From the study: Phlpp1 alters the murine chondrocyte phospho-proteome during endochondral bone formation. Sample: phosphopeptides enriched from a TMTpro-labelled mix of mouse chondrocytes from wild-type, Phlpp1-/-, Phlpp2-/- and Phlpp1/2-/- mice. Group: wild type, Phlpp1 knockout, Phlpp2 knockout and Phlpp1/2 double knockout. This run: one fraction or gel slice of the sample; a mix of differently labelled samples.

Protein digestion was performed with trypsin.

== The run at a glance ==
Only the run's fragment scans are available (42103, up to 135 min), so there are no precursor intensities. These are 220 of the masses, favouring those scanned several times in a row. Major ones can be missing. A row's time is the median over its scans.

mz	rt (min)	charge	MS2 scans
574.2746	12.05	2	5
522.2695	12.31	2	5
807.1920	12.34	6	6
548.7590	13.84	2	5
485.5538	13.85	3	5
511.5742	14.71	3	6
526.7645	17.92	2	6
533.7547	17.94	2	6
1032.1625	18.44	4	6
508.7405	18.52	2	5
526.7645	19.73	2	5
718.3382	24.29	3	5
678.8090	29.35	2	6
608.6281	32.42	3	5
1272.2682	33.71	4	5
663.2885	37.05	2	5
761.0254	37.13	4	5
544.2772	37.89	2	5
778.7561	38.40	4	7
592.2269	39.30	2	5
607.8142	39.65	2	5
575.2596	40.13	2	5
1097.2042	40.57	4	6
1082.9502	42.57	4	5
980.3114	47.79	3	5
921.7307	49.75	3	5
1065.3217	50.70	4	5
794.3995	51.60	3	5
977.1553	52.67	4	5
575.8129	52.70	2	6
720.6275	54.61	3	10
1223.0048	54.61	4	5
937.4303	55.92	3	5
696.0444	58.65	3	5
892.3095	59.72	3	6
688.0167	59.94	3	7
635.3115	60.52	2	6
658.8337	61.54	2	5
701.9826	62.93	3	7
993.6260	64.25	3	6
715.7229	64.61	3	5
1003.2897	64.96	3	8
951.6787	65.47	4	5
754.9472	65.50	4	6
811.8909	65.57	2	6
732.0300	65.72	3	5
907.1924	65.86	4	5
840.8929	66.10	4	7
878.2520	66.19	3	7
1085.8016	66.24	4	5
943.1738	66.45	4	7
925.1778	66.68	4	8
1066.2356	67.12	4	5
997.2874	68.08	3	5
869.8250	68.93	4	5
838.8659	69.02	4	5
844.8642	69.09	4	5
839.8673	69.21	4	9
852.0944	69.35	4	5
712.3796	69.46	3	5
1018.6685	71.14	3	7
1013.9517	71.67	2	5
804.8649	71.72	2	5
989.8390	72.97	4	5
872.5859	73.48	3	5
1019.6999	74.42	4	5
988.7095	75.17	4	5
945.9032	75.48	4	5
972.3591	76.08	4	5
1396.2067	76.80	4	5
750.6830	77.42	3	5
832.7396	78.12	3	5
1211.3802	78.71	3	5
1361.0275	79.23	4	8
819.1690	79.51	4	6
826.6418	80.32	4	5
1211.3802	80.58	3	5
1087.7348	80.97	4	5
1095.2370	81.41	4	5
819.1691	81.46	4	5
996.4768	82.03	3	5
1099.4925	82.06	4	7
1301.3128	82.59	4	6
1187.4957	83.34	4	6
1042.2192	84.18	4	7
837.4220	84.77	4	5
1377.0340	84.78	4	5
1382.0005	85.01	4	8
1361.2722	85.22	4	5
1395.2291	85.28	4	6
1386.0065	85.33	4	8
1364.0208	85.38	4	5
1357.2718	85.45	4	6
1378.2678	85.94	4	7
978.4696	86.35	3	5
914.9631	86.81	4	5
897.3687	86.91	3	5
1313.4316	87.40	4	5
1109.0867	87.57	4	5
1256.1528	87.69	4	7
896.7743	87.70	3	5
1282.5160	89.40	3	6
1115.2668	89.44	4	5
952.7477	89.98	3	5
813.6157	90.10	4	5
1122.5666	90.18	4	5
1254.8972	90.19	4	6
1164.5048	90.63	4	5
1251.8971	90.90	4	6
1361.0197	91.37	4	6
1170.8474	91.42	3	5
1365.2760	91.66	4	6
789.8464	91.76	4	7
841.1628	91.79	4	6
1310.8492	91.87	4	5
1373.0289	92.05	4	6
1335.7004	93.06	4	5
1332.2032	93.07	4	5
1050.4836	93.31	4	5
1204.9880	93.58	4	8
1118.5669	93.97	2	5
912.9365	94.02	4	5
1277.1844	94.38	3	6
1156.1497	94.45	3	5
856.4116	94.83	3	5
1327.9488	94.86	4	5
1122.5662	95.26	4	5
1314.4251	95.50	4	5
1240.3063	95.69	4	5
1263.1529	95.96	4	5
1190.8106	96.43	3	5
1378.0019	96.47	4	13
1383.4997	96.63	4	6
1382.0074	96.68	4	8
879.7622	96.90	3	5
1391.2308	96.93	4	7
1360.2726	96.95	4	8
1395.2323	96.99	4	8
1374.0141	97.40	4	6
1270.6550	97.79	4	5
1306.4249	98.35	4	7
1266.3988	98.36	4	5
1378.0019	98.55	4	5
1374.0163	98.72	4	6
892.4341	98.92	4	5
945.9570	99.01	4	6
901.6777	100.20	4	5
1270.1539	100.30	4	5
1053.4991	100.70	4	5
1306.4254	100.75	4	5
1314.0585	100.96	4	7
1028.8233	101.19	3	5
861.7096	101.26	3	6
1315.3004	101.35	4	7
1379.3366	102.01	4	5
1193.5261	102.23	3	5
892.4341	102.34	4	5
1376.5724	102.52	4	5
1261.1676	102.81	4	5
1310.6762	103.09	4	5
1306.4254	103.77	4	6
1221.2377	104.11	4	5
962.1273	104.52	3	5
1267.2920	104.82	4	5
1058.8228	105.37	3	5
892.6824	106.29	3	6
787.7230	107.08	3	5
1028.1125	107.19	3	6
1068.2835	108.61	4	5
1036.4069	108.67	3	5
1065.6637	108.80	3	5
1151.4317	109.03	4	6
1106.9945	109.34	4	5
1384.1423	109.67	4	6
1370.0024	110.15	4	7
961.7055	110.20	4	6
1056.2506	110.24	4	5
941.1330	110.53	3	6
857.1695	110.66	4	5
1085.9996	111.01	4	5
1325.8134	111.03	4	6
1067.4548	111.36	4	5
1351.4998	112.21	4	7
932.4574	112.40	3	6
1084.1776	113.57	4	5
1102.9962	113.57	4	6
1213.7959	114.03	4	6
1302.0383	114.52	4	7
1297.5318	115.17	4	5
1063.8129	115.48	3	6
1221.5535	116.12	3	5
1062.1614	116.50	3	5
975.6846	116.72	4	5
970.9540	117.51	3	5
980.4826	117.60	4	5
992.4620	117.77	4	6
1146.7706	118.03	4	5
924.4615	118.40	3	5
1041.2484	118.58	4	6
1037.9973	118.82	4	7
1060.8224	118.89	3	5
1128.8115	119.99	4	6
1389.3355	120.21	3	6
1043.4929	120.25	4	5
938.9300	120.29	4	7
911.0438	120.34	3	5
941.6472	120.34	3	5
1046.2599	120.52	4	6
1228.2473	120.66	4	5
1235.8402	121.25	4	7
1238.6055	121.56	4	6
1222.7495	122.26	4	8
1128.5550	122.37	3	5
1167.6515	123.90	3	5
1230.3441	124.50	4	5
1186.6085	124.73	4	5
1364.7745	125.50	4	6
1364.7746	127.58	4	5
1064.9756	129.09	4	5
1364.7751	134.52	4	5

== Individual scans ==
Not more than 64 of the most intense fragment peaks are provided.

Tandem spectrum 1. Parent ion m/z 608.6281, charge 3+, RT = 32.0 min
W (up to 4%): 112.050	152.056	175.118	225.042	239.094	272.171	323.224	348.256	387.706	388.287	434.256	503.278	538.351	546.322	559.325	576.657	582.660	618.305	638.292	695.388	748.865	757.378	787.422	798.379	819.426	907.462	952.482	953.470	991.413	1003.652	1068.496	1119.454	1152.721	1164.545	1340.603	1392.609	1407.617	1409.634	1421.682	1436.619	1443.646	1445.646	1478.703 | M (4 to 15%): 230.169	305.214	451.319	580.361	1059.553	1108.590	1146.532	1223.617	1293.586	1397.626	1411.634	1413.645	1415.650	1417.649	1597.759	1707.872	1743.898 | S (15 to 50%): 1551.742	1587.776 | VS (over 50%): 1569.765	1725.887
Fragment annotation:
y1 +K(tmtpro) 451.319
y2 +E 580.361
y3 +D 695.388
y5 +EQ 952.482
y6 +R 1108.590
y7 +D 1223.617
b1 +(tmtpro)-E 434.256
b2-H3PO4 503.278
b3-H3PO4 618.305
b4-H3PO4 2+ 387.706
b7-H3PO4 1146.532
b8-H3PO4 2+ 638.292
cleaved tag 305.214
Candidate sequences:
1. (tmtpro)-ES(ph)DREQDEK(tmtpro) (confidence 90%)

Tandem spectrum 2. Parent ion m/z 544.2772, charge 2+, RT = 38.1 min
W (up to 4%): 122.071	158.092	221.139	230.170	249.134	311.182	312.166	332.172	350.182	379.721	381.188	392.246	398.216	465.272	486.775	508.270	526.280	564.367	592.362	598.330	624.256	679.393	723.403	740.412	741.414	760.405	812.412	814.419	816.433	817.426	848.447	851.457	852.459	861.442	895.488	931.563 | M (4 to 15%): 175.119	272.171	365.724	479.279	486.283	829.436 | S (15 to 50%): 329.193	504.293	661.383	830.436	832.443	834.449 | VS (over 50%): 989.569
Fragment annotation:
y1 +R 175.119
y3 +PG 329.193
b1 +(tmtpro)-S 392.246
b2 +S 479.279
b3 +L 592.362
y1-NH3 158.092
y3-H2O 311.182
y3-NH3 312.166
y4-H3PO4 398.216
y6-H3PO4 598.330
b4-H3PO4 661.383
a3 564.367
Candidate sequences:
1. (tmtpro)-SSLS(ph)PGR (confidence 50%)
2. (tmtpro)-SSIS(ph)PGR (confidence 50%)
The sequence fits with Ile and with Leu.

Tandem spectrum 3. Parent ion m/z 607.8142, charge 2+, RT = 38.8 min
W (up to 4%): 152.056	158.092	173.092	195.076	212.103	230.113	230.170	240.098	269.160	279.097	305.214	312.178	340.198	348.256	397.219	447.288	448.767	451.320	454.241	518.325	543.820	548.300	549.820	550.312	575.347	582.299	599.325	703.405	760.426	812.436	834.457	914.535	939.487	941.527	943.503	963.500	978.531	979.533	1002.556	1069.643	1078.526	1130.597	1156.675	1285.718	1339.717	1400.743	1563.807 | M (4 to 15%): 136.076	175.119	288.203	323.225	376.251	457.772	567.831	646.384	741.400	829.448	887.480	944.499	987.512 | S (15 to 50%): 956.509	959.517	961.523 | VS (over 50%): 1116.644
Fragment annotation:
y1 +R 175.119
y2 +L 288.203
b1 +(tmtpro)-A 376.251
b2 +A 447.288
b3 +A 518.325
b4 +G 575.347
b5 +A 646.384
b6 +G 703.405
b7 +G 760.426
y1-NH3 158.092
y7-H3PO4 599.325
y9-H3PO4 741.400
b8-H3PO4 829.448
a1 348.256
cleaved tag 305.214
Candidate sequences:
1. (tmtpro)-AAAGAGGS(ph)LR (confidence 90%)

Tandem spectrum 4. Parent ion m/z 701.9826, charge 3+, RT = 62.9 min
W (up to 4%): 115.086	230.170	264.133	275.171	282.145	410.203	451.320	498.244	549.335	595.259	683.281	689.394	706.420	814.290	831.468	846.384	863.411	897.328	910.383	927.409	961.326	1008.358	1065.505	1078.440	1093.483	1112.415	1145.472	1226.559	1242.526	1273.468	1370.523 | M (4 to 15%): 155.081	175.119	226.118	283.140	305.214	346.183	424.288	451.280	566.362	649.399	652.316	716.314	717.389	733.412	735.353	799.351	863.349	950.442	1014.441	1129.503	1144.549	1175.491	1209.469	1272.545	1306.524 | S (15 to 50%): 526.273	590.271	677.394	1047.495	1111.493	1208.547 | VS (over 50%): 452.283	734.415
Fragment annotation:
y1 +R 175.119
y3 +GN 346.183
y5 +PM(ox) 590.271
y7 +GS(ph) 814.290
y8 +M(ox) 961.326
y11 +PSQ 1273.468
y12 +P 1370.523
b1 +(tmtpro)-F 452.283
b2 +P 549.335
b3 +Q 677.394
b4 +G 734.415
b5 +P 831.468
y5-CH4SO 526.273
y7-H3PO4 716.314
y8-H3PO4 863.349
y8-CH4SO 897.328
y10-H3PO4 1078.440
y10-CH4SO 1112.415
y11-H3PO4 1175.491
y11-CH4SO 1209.469
y12-H3PO4 1272.545
y12-CH4SO 1306.524
b4-NH3 717.389
a1 424.288
a3 649.399
a4 706.420
int. GP 155.081
int. PQ 226.118
int. PPS-H2O 264.133
int. PPS 282.145
int. PQG 283.140
int. PPSQ 410.203
cleaved tag 305.214
Candidate sequences:
1. (tmtpro)-FPQGPPSQM(ox)GS(ph)PM(ox)GNR (confidence 99%)

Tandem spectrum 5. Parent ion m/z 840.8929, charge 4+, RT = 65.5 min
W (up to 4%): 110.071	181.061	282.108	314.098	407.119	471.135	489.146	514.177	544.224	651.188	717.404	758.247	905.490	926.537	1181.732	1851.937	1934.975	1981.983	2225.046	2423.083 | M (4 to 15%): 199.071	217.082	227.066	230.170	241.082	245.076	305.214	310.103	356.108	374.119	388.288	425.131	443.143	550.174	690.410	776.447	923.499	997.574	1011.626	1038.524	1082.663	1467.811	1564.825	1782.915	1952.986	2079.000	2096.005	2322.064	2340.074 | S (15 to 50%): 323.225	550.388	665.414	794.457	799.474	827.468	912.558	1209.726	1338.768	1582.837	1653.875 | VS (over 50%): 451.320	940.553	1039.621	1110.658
Fragment annotation:
y1 +K(tmtpro) 451.320
y2 +V 550.388
y3 +D 665.414
y4 +E 794.457
y5 +E 923.499
y6 +D 1038.524
b4 690.410
b5 +H 827.468
b6 +L 940.553
b7 +V 1039.621
b8 +A 1110.658
b9 +V 1209.726
b10 +E 1338.768
b11 +E 1467.811
b12 +D 1582.837
b13 +A 1653.875
b14 +E 1782.915
y4-H2O 776.447
y5-H2O 905.490
b12-H2O 1564.825
b15-H3PO4 1851.937
b17-H3PO4 2096.005
b18-H3PO4 2225.046
b19-H3PO4 2340.074
a5 799.474
a6 912.558
a7 1011.626
a8 1082.663
a9 1181.732
int. ED-CO 217.082
int. ED-H2O 227.066
int. ED 245.076
int. EED-H2O 356.108
int. EED 374.119
int. EDED 489.146
imm(H) 110.071
cleaved tag 305.214
Candidate sequences:
1. (tmtpro)-ISGQHLVAVEEDAES(ph)EDEDEEDVK(tmtpro) (confidence 99%)

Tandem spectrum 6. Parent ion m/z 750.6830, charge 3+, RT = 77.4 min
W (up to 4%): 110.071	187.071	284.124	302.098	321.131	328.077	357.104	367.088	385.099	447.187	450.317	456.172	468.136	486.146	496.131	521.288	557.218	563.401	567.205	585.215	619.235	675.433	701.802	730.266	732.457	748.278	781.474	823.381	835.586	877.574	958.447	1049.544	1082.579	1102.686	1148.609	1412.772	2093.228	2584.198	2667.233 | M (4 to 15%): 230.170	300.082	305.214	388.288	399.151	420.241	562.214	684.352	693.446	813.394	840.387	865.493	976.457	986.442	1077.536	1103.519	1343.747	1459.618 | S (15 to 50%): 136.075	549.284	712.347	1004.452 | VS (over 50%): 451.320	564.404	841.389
Fragment annotation:
y1 +K(tmtpro) 451.320
y2 +L 564.404
y3 +E 693.446
y5 +DG 865.493
b1 +(tmtpro)-D 420.241
b2 +E 549.284
b3 +Y 712.347
b4 +E 841.389
b5 +Y 1004.452
b6 +V 1103.519
y3-H2O 675.433
y4-H2O 732.457
y7-H3PO4 1049.544
y8-H3PO4 1148.609
b4-H2O 823.381
b5-H2O 986.442
b10-H3PO4 1459.618
a2 521.288
a3 684.352
a4 813.394
a5 976.457
int. GE 187.071
int. DGE 302.098
int. EYEY 585.215
imm(Y) 136.075
cleaved tag 305.214
Candidate sequences:
1. (tmtpro)-DEYEYVS(ph)DDGELK(tmtpro) (confidence 99%)

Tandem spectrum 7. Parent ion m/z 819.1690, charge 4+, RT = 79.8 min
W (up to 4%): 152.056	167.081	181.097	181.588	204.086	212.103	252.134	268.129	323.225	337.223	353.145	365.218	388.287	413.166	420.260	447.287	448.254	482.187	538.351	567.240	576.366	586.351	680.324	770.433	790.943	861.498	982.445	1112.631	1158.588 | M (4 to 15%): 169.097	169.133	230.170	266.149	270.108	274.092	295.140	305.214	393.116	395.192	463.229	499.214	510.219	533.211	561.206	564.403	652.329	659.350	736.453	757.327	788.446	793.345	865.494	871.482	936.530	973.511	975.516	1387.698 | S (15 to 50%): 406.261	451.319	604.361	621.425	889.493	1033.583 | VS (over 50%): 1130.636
Fragment annotation:
y1 +K(tmtpro) 451.319
y2 +I 564.403
y3 +G 621.425
y4 +D 736.453
y5 +E 865.494
y6 +A 936.530
y7 +P 1033.583
y8 +P 1130.636
b1 +(tmtpro)-T 406.261
b3 +PT 604.361
b5 +PS 788.446
b6 +T 889.493
b9 +PGD 1158.588
b11 +TQ 1387.698
y8-H2O 1112.631
b3-H2O 586.351
b5-H2O 770.433
b6-H2O 871.482
a3 576.366
a6 861.498
int. PA 169.097
int. PN 212.103
int. PAP 266.149
int. PGD 270.108
int. PAPV 365.218
int. PNT(ph) 393.116
int. PPAE 395.192
int. PAED 413.166
int. PGDTQ 499.214
int. PPAED 510.219
int. PNT(ph)PA 561.206
int. PPAEDG 567.240
cleaved tag 305.214
Candidate sequences:
1. (tmtpro)-TPTPSTPGDTQPNT(ph)PAPVPPAEDGIK(tmtpro) (confidence 98%)

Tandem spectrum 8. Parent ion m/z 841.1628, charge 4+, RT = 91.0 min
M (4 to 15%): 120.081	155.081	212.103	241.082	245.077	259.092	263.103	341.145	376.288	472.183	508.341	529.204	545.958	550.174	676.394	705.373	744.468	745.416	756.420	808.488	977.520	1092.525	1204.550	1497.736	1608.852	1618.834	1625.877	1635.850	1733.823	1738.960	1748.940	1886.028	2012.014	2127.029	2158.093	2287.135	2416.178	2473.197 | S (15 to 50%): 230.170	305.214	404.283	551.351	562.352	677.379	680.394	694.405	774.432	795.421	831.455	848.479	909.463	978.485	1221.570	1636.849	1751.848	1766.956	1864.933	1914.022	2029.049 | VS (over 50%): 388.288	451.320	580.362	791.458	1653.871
Fragment annotation:
y1 +K(tmtpro) 451.320
y2 +E 580.362
y3 +N 694.405
y4 +P 791.458
y5 +G 848.479
y6 +E 977.520
b1 +(tmtpro)-V 404.283
b2 +F 551.351
b3 +E 680.394
b4 +D 795.421
b5 +N 909.463
b9 1751.848
b10 +L 1864.933
b11 +F 2012.014
b12 +D 2127.029
y2-H2O 562.352
y3-H2O 676.394
y3-NH3 677.379
y4-NH3 774.432
y5-NH3 831.455
b6-H3PO4 978.485
b7-H3PO4 1092.525
b8-H3PO4 1221.570
b9-H3PO4 1653.871
b10-H3PO4 1766.956
b11-H3PO4 1914.022
b12-H3PO4 2029.049
b13-H3PO4 2158.093
b14-H3PO4 2287.135
b15-H3PO4 2416.178
b16-H3PO4 2473.197
a1 376.288
int. GP 155.081
int. PN 212.103
int. EE-H2O 241.082
int. ED 245.077
int. EE 259.092
int. FD 263.103
int. PNE 341.145
int. K(tmtpro)LFD 808.488
imm(F) 120.081
cleaved tag 305.214
Candidate sequences:
1. (tmtpro)-VFEDNS(ph)NEK(tmtpro)LFDEEEGPNEK(tmtpro) (confidence 99%)

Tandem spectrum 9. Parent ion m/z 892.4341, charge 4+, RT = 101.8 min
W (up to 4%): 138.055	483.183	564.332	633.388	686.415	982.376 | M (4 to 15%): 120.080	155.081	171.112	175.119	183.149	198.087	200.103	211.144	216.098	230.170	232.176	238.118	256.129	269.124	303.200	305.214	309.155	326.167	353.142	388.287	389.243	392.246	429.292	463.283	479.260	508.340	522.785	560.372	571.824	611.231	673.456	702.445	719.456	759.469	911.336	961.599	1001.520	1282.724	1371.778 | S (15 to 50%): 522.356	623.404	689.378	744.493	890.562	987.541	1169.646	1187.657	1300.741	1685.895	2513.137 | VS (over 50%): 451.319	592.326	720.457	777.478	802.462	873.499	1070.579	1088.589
Fragment annotation:
y1 +K(tmtpro) 451.319
y2 +A 522.356
y3 +T 623.404
y4 +P 720.457
y5 +G 777.478
y5 2+ 389.243
y6 +L 890.562
y7 +A 961.599
b1 +(tmtpro)-S 392.246
b2 +A 463.283
b3 +E 592.326
b4 +P 689.378
b5 +L 802.462
b6 +A 873.499
b7 +N 987.541
b8 +T 1088.589
b9 +V 1187.657
b10 +L 1300.741
b11 +A 1371.778
y3-H2O 2+ 303.200
y4-H2O 702.445
y5-H2O 759.469
b8-H2O 1070.579
b9-H2O 1169.646
b10-H2O 1282.724
a3 564.332
int. GP 155.081
int. LG 171.112
int. PL-CO 183.149
int. NT-H2O 198.087
int. AQ 200.103
int. PL 211.144
int. NT 216.098
int. GPT-H2O 238.118
int. GPT 256.129
cleaved tag 305.214
Candidate sequences:
1. (tmtpro)-SAEPLANTVLAS(ph)ET(ph)EEEGNAQALGPTAK(tmtpro) (confidence 99%)

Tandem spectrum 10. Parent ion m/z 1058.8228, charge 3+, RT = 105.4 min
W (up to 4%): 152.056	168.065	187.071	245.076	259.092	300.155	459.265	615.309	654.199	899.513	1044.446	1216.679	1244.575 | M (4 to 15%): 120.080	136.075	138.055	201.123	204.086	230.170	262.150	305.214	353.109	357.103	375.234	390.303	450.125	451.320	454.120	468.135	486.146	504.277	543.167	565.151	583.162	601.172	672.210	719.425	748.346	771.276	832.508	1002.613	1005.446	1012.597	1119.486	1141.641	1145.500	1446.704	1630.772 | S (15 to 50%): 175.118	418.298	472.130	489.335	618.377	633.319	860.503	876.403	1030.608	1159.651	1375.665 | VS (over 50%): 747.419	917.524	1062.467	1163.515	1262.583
Fragment annotation:
y1 +R 175.118
y2 +S 262.150
y3 +L 375.234
y4 +E 504.277
y5 +E 633.319
y6 +D 748.346
y7 +Q 876.403
y8 +E 1005.446
y9 +G 1062.467
y10 +T 1163.515
y11 +V 1262.583
y12 +L 1375.665
y13 +A 1446.704
b1 +(tmtpro)-I 418.298
b2 +A 489.335
b3 +E 618.377
b4 +E 747.419
b5 +I 860.503
b6 +G 917.524
b7 +I 1030.608
b8 +E 1159.651
b9 +G 1216.679
y5-H2O 615.309
y10-H2O 1145.500
y11-H2O 1244.575
b6-H2O 899.513
b7-H2O 1012.597
b8-H2O 1141.641
b13-H3PO4 1630.772
a1 390.303
a4 719.425
a5 832.508
a7 1002.613
int. EG 187.071
int. VT 201.123
int. DE 245.076
int. EE 259.092
int. EIG 300.155
cleaved tag 305.214
Candidate sequences:
1. (tmtpro)-IAEEIGIEGS(ph)DDDALVTGEQDEELSR (confidence 99%)

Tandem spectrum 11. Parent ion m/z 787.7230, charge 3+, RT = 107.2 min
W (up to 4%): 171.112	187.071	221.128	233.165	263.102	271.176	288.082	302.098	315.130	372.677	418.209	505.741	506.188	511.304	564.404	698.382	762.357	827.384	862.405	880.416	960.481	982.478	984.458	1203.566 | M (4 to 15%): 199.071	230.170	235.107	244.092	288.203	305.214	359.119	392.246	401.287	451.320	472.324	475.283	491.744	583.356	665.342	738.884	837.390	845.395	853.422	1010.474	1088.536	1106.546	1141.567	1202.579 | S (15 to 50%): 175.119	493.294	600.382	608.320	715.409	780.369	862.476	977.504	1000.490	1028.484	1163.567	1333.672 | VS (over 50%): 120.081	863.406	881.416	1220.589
Fragment annotation:
y1 +R 175.119
y2 +L 288.203
y3 +L 401.287
y4 +A 472.324
y5 +Q 600.382
y6 +D 715.409
y7 +F 862.476
y8 +D 977.504
y9 +E 1106.546
y10 +G 1163.567
y11 +G 1220.589
y12 +L 1333.672
b1 +(tmtpro)-S 392.246
b2 +T 493.294
b3 +N(deam) 608.320
b4 +G 665.342
b5 +D 780.369
b6 +T 881.416
b7 +F 1028.484
b8 +L 1141.567
y2-NH3 271.176
y5-NH3 583.356
y6-NH3 698.382
y8-NH3 960.481
y9-H2O 1088.536
y11-H2O 1202.579
y11-NH3 1203.566
b2-H2O 475.283
b5-H2O 762.357
b6-H2O 863.406
b7-H2O 1010.474
a6 853.422
a7 1000.490
int. LG 171.112
int. GE 187.071
int. DF-CO 235.107
int. DQ 244.092
int. DF 263.102
int. N(deam)GD 288.082
int. GED 302.098
int. DQA 315.130
int. GGED 359.119
int. DFDQ 506.188
imm(F) 120.081
cleaved tag 305.214
Candidate sequences:
1. (tmtpro)-STN(deam)GDTFLGGEDFDQALLR (confidence 99%)

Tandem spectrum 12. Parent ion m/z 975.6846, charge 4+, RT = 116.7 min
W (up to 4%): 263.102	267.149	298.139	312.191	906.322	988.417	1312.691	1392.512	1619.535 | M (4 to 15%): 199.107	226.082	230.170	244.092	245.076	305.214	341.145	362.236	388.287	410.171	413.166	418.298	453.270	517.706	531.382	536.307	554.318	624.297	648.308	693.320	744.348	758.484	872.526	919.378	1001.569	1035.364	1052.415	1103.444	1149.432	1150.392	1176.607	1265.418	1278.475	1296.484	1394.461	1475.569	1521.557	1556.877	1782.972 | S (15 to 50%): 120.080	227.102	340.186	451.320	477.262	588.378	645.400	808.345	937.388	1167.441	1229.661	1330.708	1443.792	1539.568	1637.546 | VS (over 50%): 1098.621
Fragment annotation:
y1 +K(tmtpro) 451.320
y2 +H 588.378
y3 +G 645.400
y4 +L 758.484
y5 +N 872.526
y6 +E 1001.569
y7 +P 1098.621
y8 +M 1229.661
y9 +T 1330.708
y10 +I 1443.792
y11 +I 1556.877
y13 +PE 1782.972
b1 +(tmtpro)-G 362.236
b2 +D 477.262
b3 +M(ox) 624.297
b5 +S(ph)D 906.322
b6 +E 1035.364
b7 +D 1150.392
b8 +D 1265.418
b9 +E 1394.461
b11 +NE 1637.546
y9-H2O 1312.691
b4-H3PO4 693.320
b5-H3PO4 808.345
b6-H3PO4 937.388
b7-H3PO4 1052.415
b8-H3PO4 1167.441
b9-H3PO4 1296.484
b11-H3PO4 1539.568
b11-H2O 1619.535
int. PE-CO 199.107
int. EN-H2O 226.082
int. PE 227.102
int. EN 244.092
int. DE 245.076
int. FD 263.102
int. APE 298.139
int. PEI 340.186
int. PEN 341.145
int. FFD 410.171
int. DAPE 413.166
int. PEII 453.270
int. PEIIT 554.318
int. PENLGH 648.308
imm(F) 120.080
cleaved tag 305.214
Candidate sequences:
1. (tmtpro)-GDM(ox)S(ph)DEDDENEFFDAPEIITMPENLGHK(tmtpro) (confidence 99%)

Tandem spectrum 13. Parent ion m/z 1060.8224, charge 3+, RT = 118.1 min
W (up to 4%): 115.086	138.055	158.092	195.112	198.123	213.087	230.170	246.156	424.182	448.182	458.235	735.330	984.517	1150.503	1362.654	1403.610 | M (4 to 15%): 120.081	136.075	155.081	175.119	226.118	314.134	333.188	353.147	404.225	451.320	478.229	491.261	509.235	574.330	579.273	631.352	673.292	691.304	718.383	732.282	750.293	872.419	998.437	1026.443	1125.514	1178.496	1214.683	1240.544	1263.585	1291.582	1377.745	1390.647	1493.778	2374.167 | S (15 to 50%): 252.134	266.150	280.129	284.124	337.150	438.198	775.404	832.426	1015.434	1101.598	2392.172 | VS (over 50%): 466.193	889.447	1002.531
Fragment annotation:
y1 +R 175.119
y2 +A 246.156
y3 +S 333.188
y4 +A 404.225
y6 +GL 574.330
y7 +G 631.352
y8 +S 718.383
y9 +G 775.404
y10 +G 832.426
y11 +G 889.447
y12 +I 1002.531
y13 +V 1101.598
y14 +L 1214.683
y15 +Y 1377.745
y25 2392.172
y1-NH3 158.092
y11-NH3 872.419
y12-H2O 984.517
y25-H2O 2374.167
b3-H3PO4 280.129
b4-H3PO4 337.150
b5-H3PO4 466.193
b7-H3PO4 691.304
int. PG 155.081
int. PP 195.112
int. PQ-CO 198.123
int. PD 213.087
int. PQ 226.118
int. PPA 266.150
int. PGE 284.124
int. PDT 314.134
int. PPAPD 478.229
int. PQPPA 491.261
int. PGEPQ 509.235
int. PPAPDT 579.273
imm(F) 120.081
imm(Y) 136.075
Candidate sequences:
1. (ac)-AS(ph)PGEPQPPAPDTSSFDYLVIGGGSGGLASAR (confidence 99%)

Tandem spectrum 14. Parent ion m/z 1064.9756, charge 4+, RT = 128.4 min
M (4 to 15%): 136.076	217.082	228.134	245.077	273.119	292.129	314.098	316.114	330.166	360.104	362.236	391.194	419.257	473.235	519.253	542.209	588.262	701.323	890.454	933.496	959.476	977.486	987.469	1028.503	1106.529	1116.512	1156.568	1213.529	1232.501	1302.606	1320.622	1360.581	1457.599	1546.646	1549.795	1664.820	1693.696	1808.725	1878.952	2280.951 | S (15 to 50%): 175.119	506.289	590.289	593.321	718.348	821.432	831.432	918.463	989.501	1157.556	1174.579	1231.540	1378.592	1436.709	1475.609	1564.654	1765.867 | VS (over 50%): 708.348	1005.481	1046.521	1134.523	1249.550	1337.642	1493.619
Fragment annotation:
y1 +R 175.119
y3 +TD 391.194
y4 +Q 519.253
y5 +A 590.289
y6 +Q 718.348
y7 +L 831.432
y8 +S 918.463
y9 +A 989.501
y10 +G 1046.521
y11 +Q 1174.579
y12 +Y 1337.642
y13 +V 1436.709
y14 +L 1549.795
y15 +D 1664.820
y16 +T 1765.867
y17 +I 1878.952
b1 +(tmtpro)-G 362.236
b2 +G 419.257
b3 +S 506.289
b4 +S 593.321
b5 +D 708.348
b6 +L 821.432
b9 +S(ph)DE 1232.501
y2-NH3 273.119
y6-NH3 701.323
y10-H2O 1028.503
y11-H2O 1156.568
y11-NH3 1157.556
y12-NH3 1320.622
b7-H3PO4 890.454
b8-H3PO4 1005.481
b9-H3PO4 1134.523
b10-H3PO4 1249.550
b11-H3PO4 1378.592
b12-H3PO4 1493.619
b13-H3PO4 1564.654
b14-H3PO4 1693.696
b15-H3PO4 1808.725
b20-H3PO4 2280.951
int. TD 217.082
int. NI 228.134
int. DE 245.077
int. YQ 292.129
int. EDA 316.114
int. ITD 330.166
int. DED 360.104
imm(Y) 136.076
Candidate sequences:
1. (tmtpro)-GGSSDLS(ph)DEDEDAEDSSANIITDLVYQGASLQAQTDR (confidence 99%)

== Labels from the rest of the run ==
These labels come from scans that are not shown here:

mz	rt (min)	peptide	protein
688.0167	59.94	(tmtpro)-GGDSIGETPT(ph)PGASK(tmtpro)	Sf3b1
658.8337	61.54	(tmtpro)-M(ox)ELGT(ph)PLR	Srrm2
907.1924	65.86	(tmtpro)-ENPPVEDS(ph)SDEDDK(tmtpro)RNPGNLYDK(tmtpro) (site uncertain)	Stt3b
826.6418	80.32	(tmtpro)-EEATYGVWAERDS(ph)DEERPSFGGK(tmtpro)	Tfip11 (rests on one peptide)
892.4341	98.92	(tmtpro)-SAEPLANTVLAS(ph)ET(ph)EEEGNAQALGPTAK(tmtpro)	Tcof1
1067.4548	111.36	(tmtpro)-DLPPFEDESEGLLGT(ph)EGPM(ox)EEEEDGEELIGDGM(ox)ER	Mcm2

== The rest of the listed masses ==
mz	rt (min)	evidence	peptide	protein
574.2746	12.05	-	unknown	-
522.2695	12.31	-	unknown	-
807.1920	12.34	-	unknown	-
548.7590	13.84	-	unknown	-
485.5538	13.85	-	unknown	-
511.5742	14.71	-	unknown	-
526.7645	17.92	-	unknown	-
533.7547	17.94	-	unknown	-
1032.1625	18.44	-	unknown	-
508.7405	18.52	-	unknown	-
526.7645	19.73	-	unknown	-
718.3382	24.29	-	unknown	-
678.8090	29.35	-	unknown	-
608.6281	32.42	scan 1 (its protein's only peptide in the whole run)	(tmtpro)-ES(ph)DREQDEK(tmtpro)	Sec63 (rests on one peptide)
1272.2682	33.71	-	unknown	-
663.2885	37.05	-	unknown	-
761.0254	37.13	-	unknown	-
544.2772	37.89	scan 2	(tmtpro)-SSLS(ph)PGR (I or L uncertain)	Ddx23
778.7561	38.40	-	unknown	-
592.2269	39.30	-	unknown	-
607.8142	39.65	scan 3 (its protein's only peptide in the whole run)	(tmtpro)-AAAGAGGS(ph)LR	Lzts2 (rests on one peptide)
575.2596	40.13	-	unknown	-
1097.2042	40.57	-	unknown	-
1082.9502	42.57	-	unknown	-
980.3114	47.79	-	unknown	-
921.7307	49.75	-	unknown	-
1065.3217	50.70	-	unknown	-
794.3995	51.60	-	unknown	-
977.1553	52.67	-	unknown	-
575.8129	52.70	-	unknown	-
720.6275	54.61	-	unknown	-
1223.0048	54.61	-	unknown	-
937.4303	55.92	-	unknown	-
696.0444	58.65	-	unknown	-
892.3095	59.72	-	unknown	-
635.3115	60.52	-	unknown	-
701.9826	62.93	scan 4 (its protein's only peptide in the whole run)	(tmtpro)-FPQGPPSQM(ox)GS(ph)PM(ox)GNR	Pspc1 (rests on one peptide)
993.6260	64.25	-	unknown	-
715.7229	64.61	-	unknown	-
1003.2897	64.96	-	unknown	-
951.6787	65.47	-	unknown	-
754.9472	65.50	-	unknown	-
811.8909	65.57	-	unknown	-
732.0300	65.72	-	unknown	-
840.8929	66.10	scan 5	(tmtpro)-ISGQHLVAVEEDAES(ph)EDEDEEDVK(tmtpro)	Npm1
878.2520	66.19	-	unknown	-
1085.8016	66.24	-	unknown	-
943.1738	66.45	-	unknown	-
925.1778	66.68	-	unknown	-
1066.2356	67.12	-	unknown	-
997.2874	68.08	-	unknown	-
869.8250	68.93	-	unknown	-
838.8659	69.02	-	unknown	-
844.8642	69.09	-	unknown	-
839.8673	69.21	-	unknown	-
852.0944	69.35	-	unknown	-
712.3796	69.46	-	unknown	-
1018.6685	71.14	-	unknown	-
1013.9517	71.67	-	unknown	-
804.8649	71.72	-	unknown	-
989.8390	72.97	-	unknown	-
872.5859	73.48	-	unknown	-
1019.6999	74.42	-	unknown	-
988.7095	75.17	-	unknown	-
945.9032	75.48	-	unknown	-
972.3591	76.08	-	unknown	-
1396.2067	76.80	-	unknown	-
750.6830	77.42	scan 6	(tmtpro)-DEYEYVS(ph)DDGELK(tmtpro)	Phf2
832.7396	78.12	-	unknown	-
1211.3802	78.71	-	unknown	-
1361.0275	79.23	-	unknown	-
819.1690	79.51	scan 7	(tmtpro)-TPTPSTPGDTQPNT(ph)PAPVPPAEDGIK(tmtpro)	Chd4
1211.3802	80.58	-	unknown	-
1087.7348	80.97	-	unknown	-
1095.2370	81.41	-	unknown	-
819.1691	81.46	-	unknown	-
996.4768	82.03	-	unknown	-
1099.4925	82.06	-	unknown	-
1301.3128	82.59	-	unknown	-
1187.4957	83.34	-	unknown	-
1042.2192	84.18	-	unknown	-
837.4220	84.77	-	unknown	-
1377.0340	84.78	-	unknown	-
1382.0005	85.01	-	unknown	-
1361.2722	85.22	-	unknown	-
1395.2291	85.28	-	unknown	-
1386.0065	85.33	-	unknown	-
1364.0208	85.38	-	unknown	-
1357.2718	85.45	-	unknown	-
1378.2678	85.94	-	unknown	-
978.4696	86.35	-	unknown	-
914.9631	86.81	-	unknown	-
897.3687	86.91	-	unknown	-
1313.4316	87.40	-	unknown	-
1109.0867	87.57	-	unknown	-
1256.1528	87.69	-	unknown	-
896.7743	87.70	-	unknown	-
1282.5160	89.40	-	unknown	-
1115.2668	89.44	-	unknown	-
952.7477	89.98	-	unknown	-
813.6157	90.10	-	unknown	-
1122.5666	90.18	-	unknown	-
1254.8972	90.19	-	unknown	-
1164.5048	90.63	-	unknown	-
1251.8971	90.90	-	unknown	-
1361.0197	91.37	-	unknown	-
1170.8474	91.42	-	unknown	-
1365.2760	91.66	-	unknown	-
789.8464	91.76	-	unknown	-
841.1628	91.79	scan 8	(tmtpro)-VFEDNS(ph)NEK(tmtpro)LFDEEEGPNEK(tmtpro)	Htatsf1
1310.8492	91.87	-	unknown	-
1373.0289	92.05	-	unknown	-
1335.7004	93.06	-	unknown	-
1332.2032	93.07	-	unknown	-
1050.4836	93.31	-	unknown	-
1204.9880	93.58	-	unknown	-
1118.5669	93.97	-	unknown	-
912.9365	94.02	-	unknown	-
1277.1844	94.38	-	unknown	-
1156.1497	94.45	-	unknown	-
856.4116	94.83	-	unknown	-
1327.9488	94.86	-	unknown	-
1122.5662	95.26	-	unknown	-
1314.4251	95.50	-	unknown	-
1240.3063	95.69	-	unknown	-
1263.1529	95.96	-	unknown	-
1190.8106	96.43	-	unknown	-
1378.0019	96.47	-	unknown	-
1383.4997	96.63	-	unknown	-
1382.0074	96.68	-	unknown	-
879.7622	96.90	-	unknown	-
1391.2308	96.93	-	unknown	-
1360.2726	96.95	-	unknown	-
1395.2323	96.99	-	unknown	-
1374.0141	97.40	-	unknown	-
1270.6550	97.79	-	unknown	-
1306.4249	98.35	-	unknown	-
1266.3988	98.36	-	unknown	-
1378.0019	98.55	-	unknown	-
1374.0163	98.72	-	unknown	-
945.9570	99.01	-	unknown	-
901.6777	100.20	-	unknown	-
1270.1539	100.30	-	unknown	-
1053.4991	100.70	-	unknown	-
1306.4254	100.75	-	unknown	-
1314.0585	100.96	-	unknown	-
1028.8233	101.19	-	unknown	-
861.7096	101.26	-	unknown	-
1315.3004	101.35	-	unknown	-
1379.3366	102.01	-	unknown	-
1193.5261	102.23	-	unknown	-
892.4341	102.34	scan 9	(tmtpro)-SAEPLANTVLAS(ph)ET(ph)EEEGNAQALGPTAK(tmtpro)	Tcof1
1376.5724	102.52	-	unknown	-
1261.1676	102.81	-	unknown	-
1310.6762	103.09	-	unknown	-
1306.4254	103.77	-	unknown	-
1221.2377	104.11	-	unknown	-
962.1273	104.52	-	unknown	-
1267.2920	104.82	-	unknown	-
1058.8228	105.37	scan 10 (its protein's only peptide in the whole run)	(tmtpro)-IAEEIGIEGS(ph)DDDALVTGEQDEELSR	Paxbp1 (rests on one peptide)
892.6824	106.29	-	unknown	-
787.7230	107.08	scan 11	(tmtpro)-STN(deam)GDTFLGGEDFDQALLR	Hspa9
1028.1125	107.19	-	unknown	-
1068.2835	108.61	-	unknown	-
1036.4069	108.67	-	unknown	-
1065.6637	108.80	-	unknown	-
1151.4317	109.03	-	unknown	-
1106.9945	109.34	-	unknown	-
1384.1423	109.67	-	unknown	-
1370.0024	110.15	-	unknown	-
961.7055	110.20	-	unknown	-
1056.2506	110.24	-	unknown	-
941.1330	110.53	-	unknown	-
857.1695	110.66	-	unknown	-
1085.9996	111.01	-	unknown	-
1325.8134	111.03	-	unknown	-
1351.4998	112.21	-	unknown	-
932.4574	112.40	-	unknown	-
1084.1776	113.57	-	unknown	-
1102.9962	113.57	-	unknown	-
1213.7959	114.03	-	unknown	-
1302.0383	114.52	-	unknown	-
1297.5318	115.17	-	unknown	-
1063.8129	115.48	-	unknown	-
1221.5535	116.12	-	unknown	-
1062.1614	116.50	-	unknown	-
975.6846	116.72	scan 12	(tmtpro)-GDM(ox)S(ph)DEDDENEFFDAPEIITMPENLGHK(tmtpro)	Osbp
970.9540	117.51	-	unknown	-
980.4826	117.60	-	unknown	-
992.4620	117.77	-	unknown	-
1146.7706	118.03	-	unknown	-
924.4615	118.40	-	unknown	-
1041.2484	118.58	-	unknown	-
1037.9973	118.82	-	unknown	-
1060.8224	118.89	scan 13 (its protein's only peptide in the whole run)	(ac)-AS(ph)PGEPQPPAPDTSSFDYLVIGGGSGGLASAR	Gsr (rests on one peptide)
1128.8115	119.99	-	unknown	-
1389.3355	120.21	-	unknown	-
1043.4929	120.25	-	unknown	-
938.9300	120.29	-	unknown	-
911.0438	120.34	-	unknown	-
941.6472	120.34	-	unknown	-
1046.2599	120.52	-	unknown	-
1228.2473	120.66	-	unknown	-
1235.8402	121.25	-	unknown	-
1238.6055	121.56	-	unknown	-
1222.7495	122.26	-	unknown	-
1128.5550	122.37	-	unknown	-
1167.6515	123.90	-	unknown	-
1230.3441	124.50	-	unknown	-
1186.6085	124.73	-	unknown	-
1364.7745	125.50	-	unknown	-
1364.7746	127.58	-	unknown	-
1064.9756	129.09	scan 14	(tmtpro)-GGSSDLS(ph)DEDEDAEDSSANIITDLVYQGASLQAQTDR	Notch2
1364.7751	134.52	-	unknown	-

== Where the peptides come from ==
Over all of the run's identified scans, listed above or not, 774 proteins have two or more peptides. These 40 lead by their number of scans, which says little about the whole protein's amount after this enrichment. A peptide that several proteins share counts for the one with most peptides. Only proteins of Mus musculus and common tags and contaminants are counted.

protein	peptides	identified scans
Serine/arginine repetitive matrix protein 2 (Srrm2, Q8BTI8)	56	144
Large ribosomal subunit protein P2 (Rplp2, P99027)	3	74
AHNAK nucleoprotein (Ahnak, E9Q616)	26	64
Serine/arginine repetitive matrix protein 1 (Srrm1, Q52KI8)	23	59
ATP-binding cassette sub-family F member 1 (Abcf1, Q6P542)	5	50
Reticulon-4 (Rtn4, Q99P72)	3	40
Bcl-2-associated transcription factor 1 (Bclaf1, Q8K019)	18	37
Nucleophosmin (Npm1, Q61937)	8	35
Heat shock protein HSP 90-beta (Hsp90ab1, P11499)	16	34
Vimentin (Vim, P20152)	13	34
Treacle protein (Tcof1, O08784)	11	33
Large ribosomal subunit protein uL10 (Rplp0, P14869)	4	33
Eukaryotic translation initiation factor 4B (Eif4b, Q8BGD9)	12	32
Oxysterol-binding protein 1 (Osbp, Q3B7Z2)	3	31
Thyroid hormone receptor-associated protein 3 (Thrap3, Q569Z6)	14	30
Prelamin-A/C (Lmna, P48678)	12	30
Nuclear ubiquitous casein and cyclin-dependent kinase substrate 1 (Nucks1, Q80XU3)	10	29
Synaptopodin (Synpo, Q8CC35)	9	28
Alpha-enolase (Eno1, P17182)	6	27
182 kDa tankyrase-1-binding protein (Tnks1bp1, P58871)	13	26
Microtubule-associated protein 1B (Map1b, P14873)	11	26
RNA binding motif protein, X-linked-like-1 (Rbmxl1, Q91VM5)	7	26
Heat shock protein HSP 90-alpha (Hsp90aa1, P07901)	6	26
Transcription intermediary factor 1-beta (Trim28, Q62318)	4	25
TP53-binding protein 1 (Tp53bp1, P70399)	6	24
Tight junction protein 1 (Tjp1, P39447)	5	24
Swi5-dependent recombination DNA repair protein 1 homolog (Sfr1, Q8BP27)	4	24
Heterogeneous nuclear ribonucleoprotein K (Hnrnpk, P61979)	8	23
Prothymosin alpha (Ptma, P26350)	3	23
Liprin-alpha 1 (Ppfia1, B8QI33)	3	23
Splicing factor 1 (Sf1, Q64213)	2	23
DNA topoisomerase 2-beta (Top2b, Q64511)	4	22
Cation-independent mannose-6-phosphate receptor (Igf2r, Q07113)	4	22
Cordon-bleu protein-like 1 (Cobll1, Q3UMF0)	9	21
Actin, cytoplasmic 2 (Actg1, P63260)	7	21
Isoform 5 of Sorbin and SH3 domain-containing protein 2 (Sorbs2, Q3UTJ2-5) (or a close relative)	7	21
Nucleolar protein 56 (Nop56, Q9D6Z1)	6	21
Tensin-2 (Tns2, Q8CGB6)	9	20
La-related protein 1 (Larp1, Q6ZQ58)	8	20
Heterogeneous nuclear ribonucleoprotein A1 (Hnrnpa1, P49312)	8	20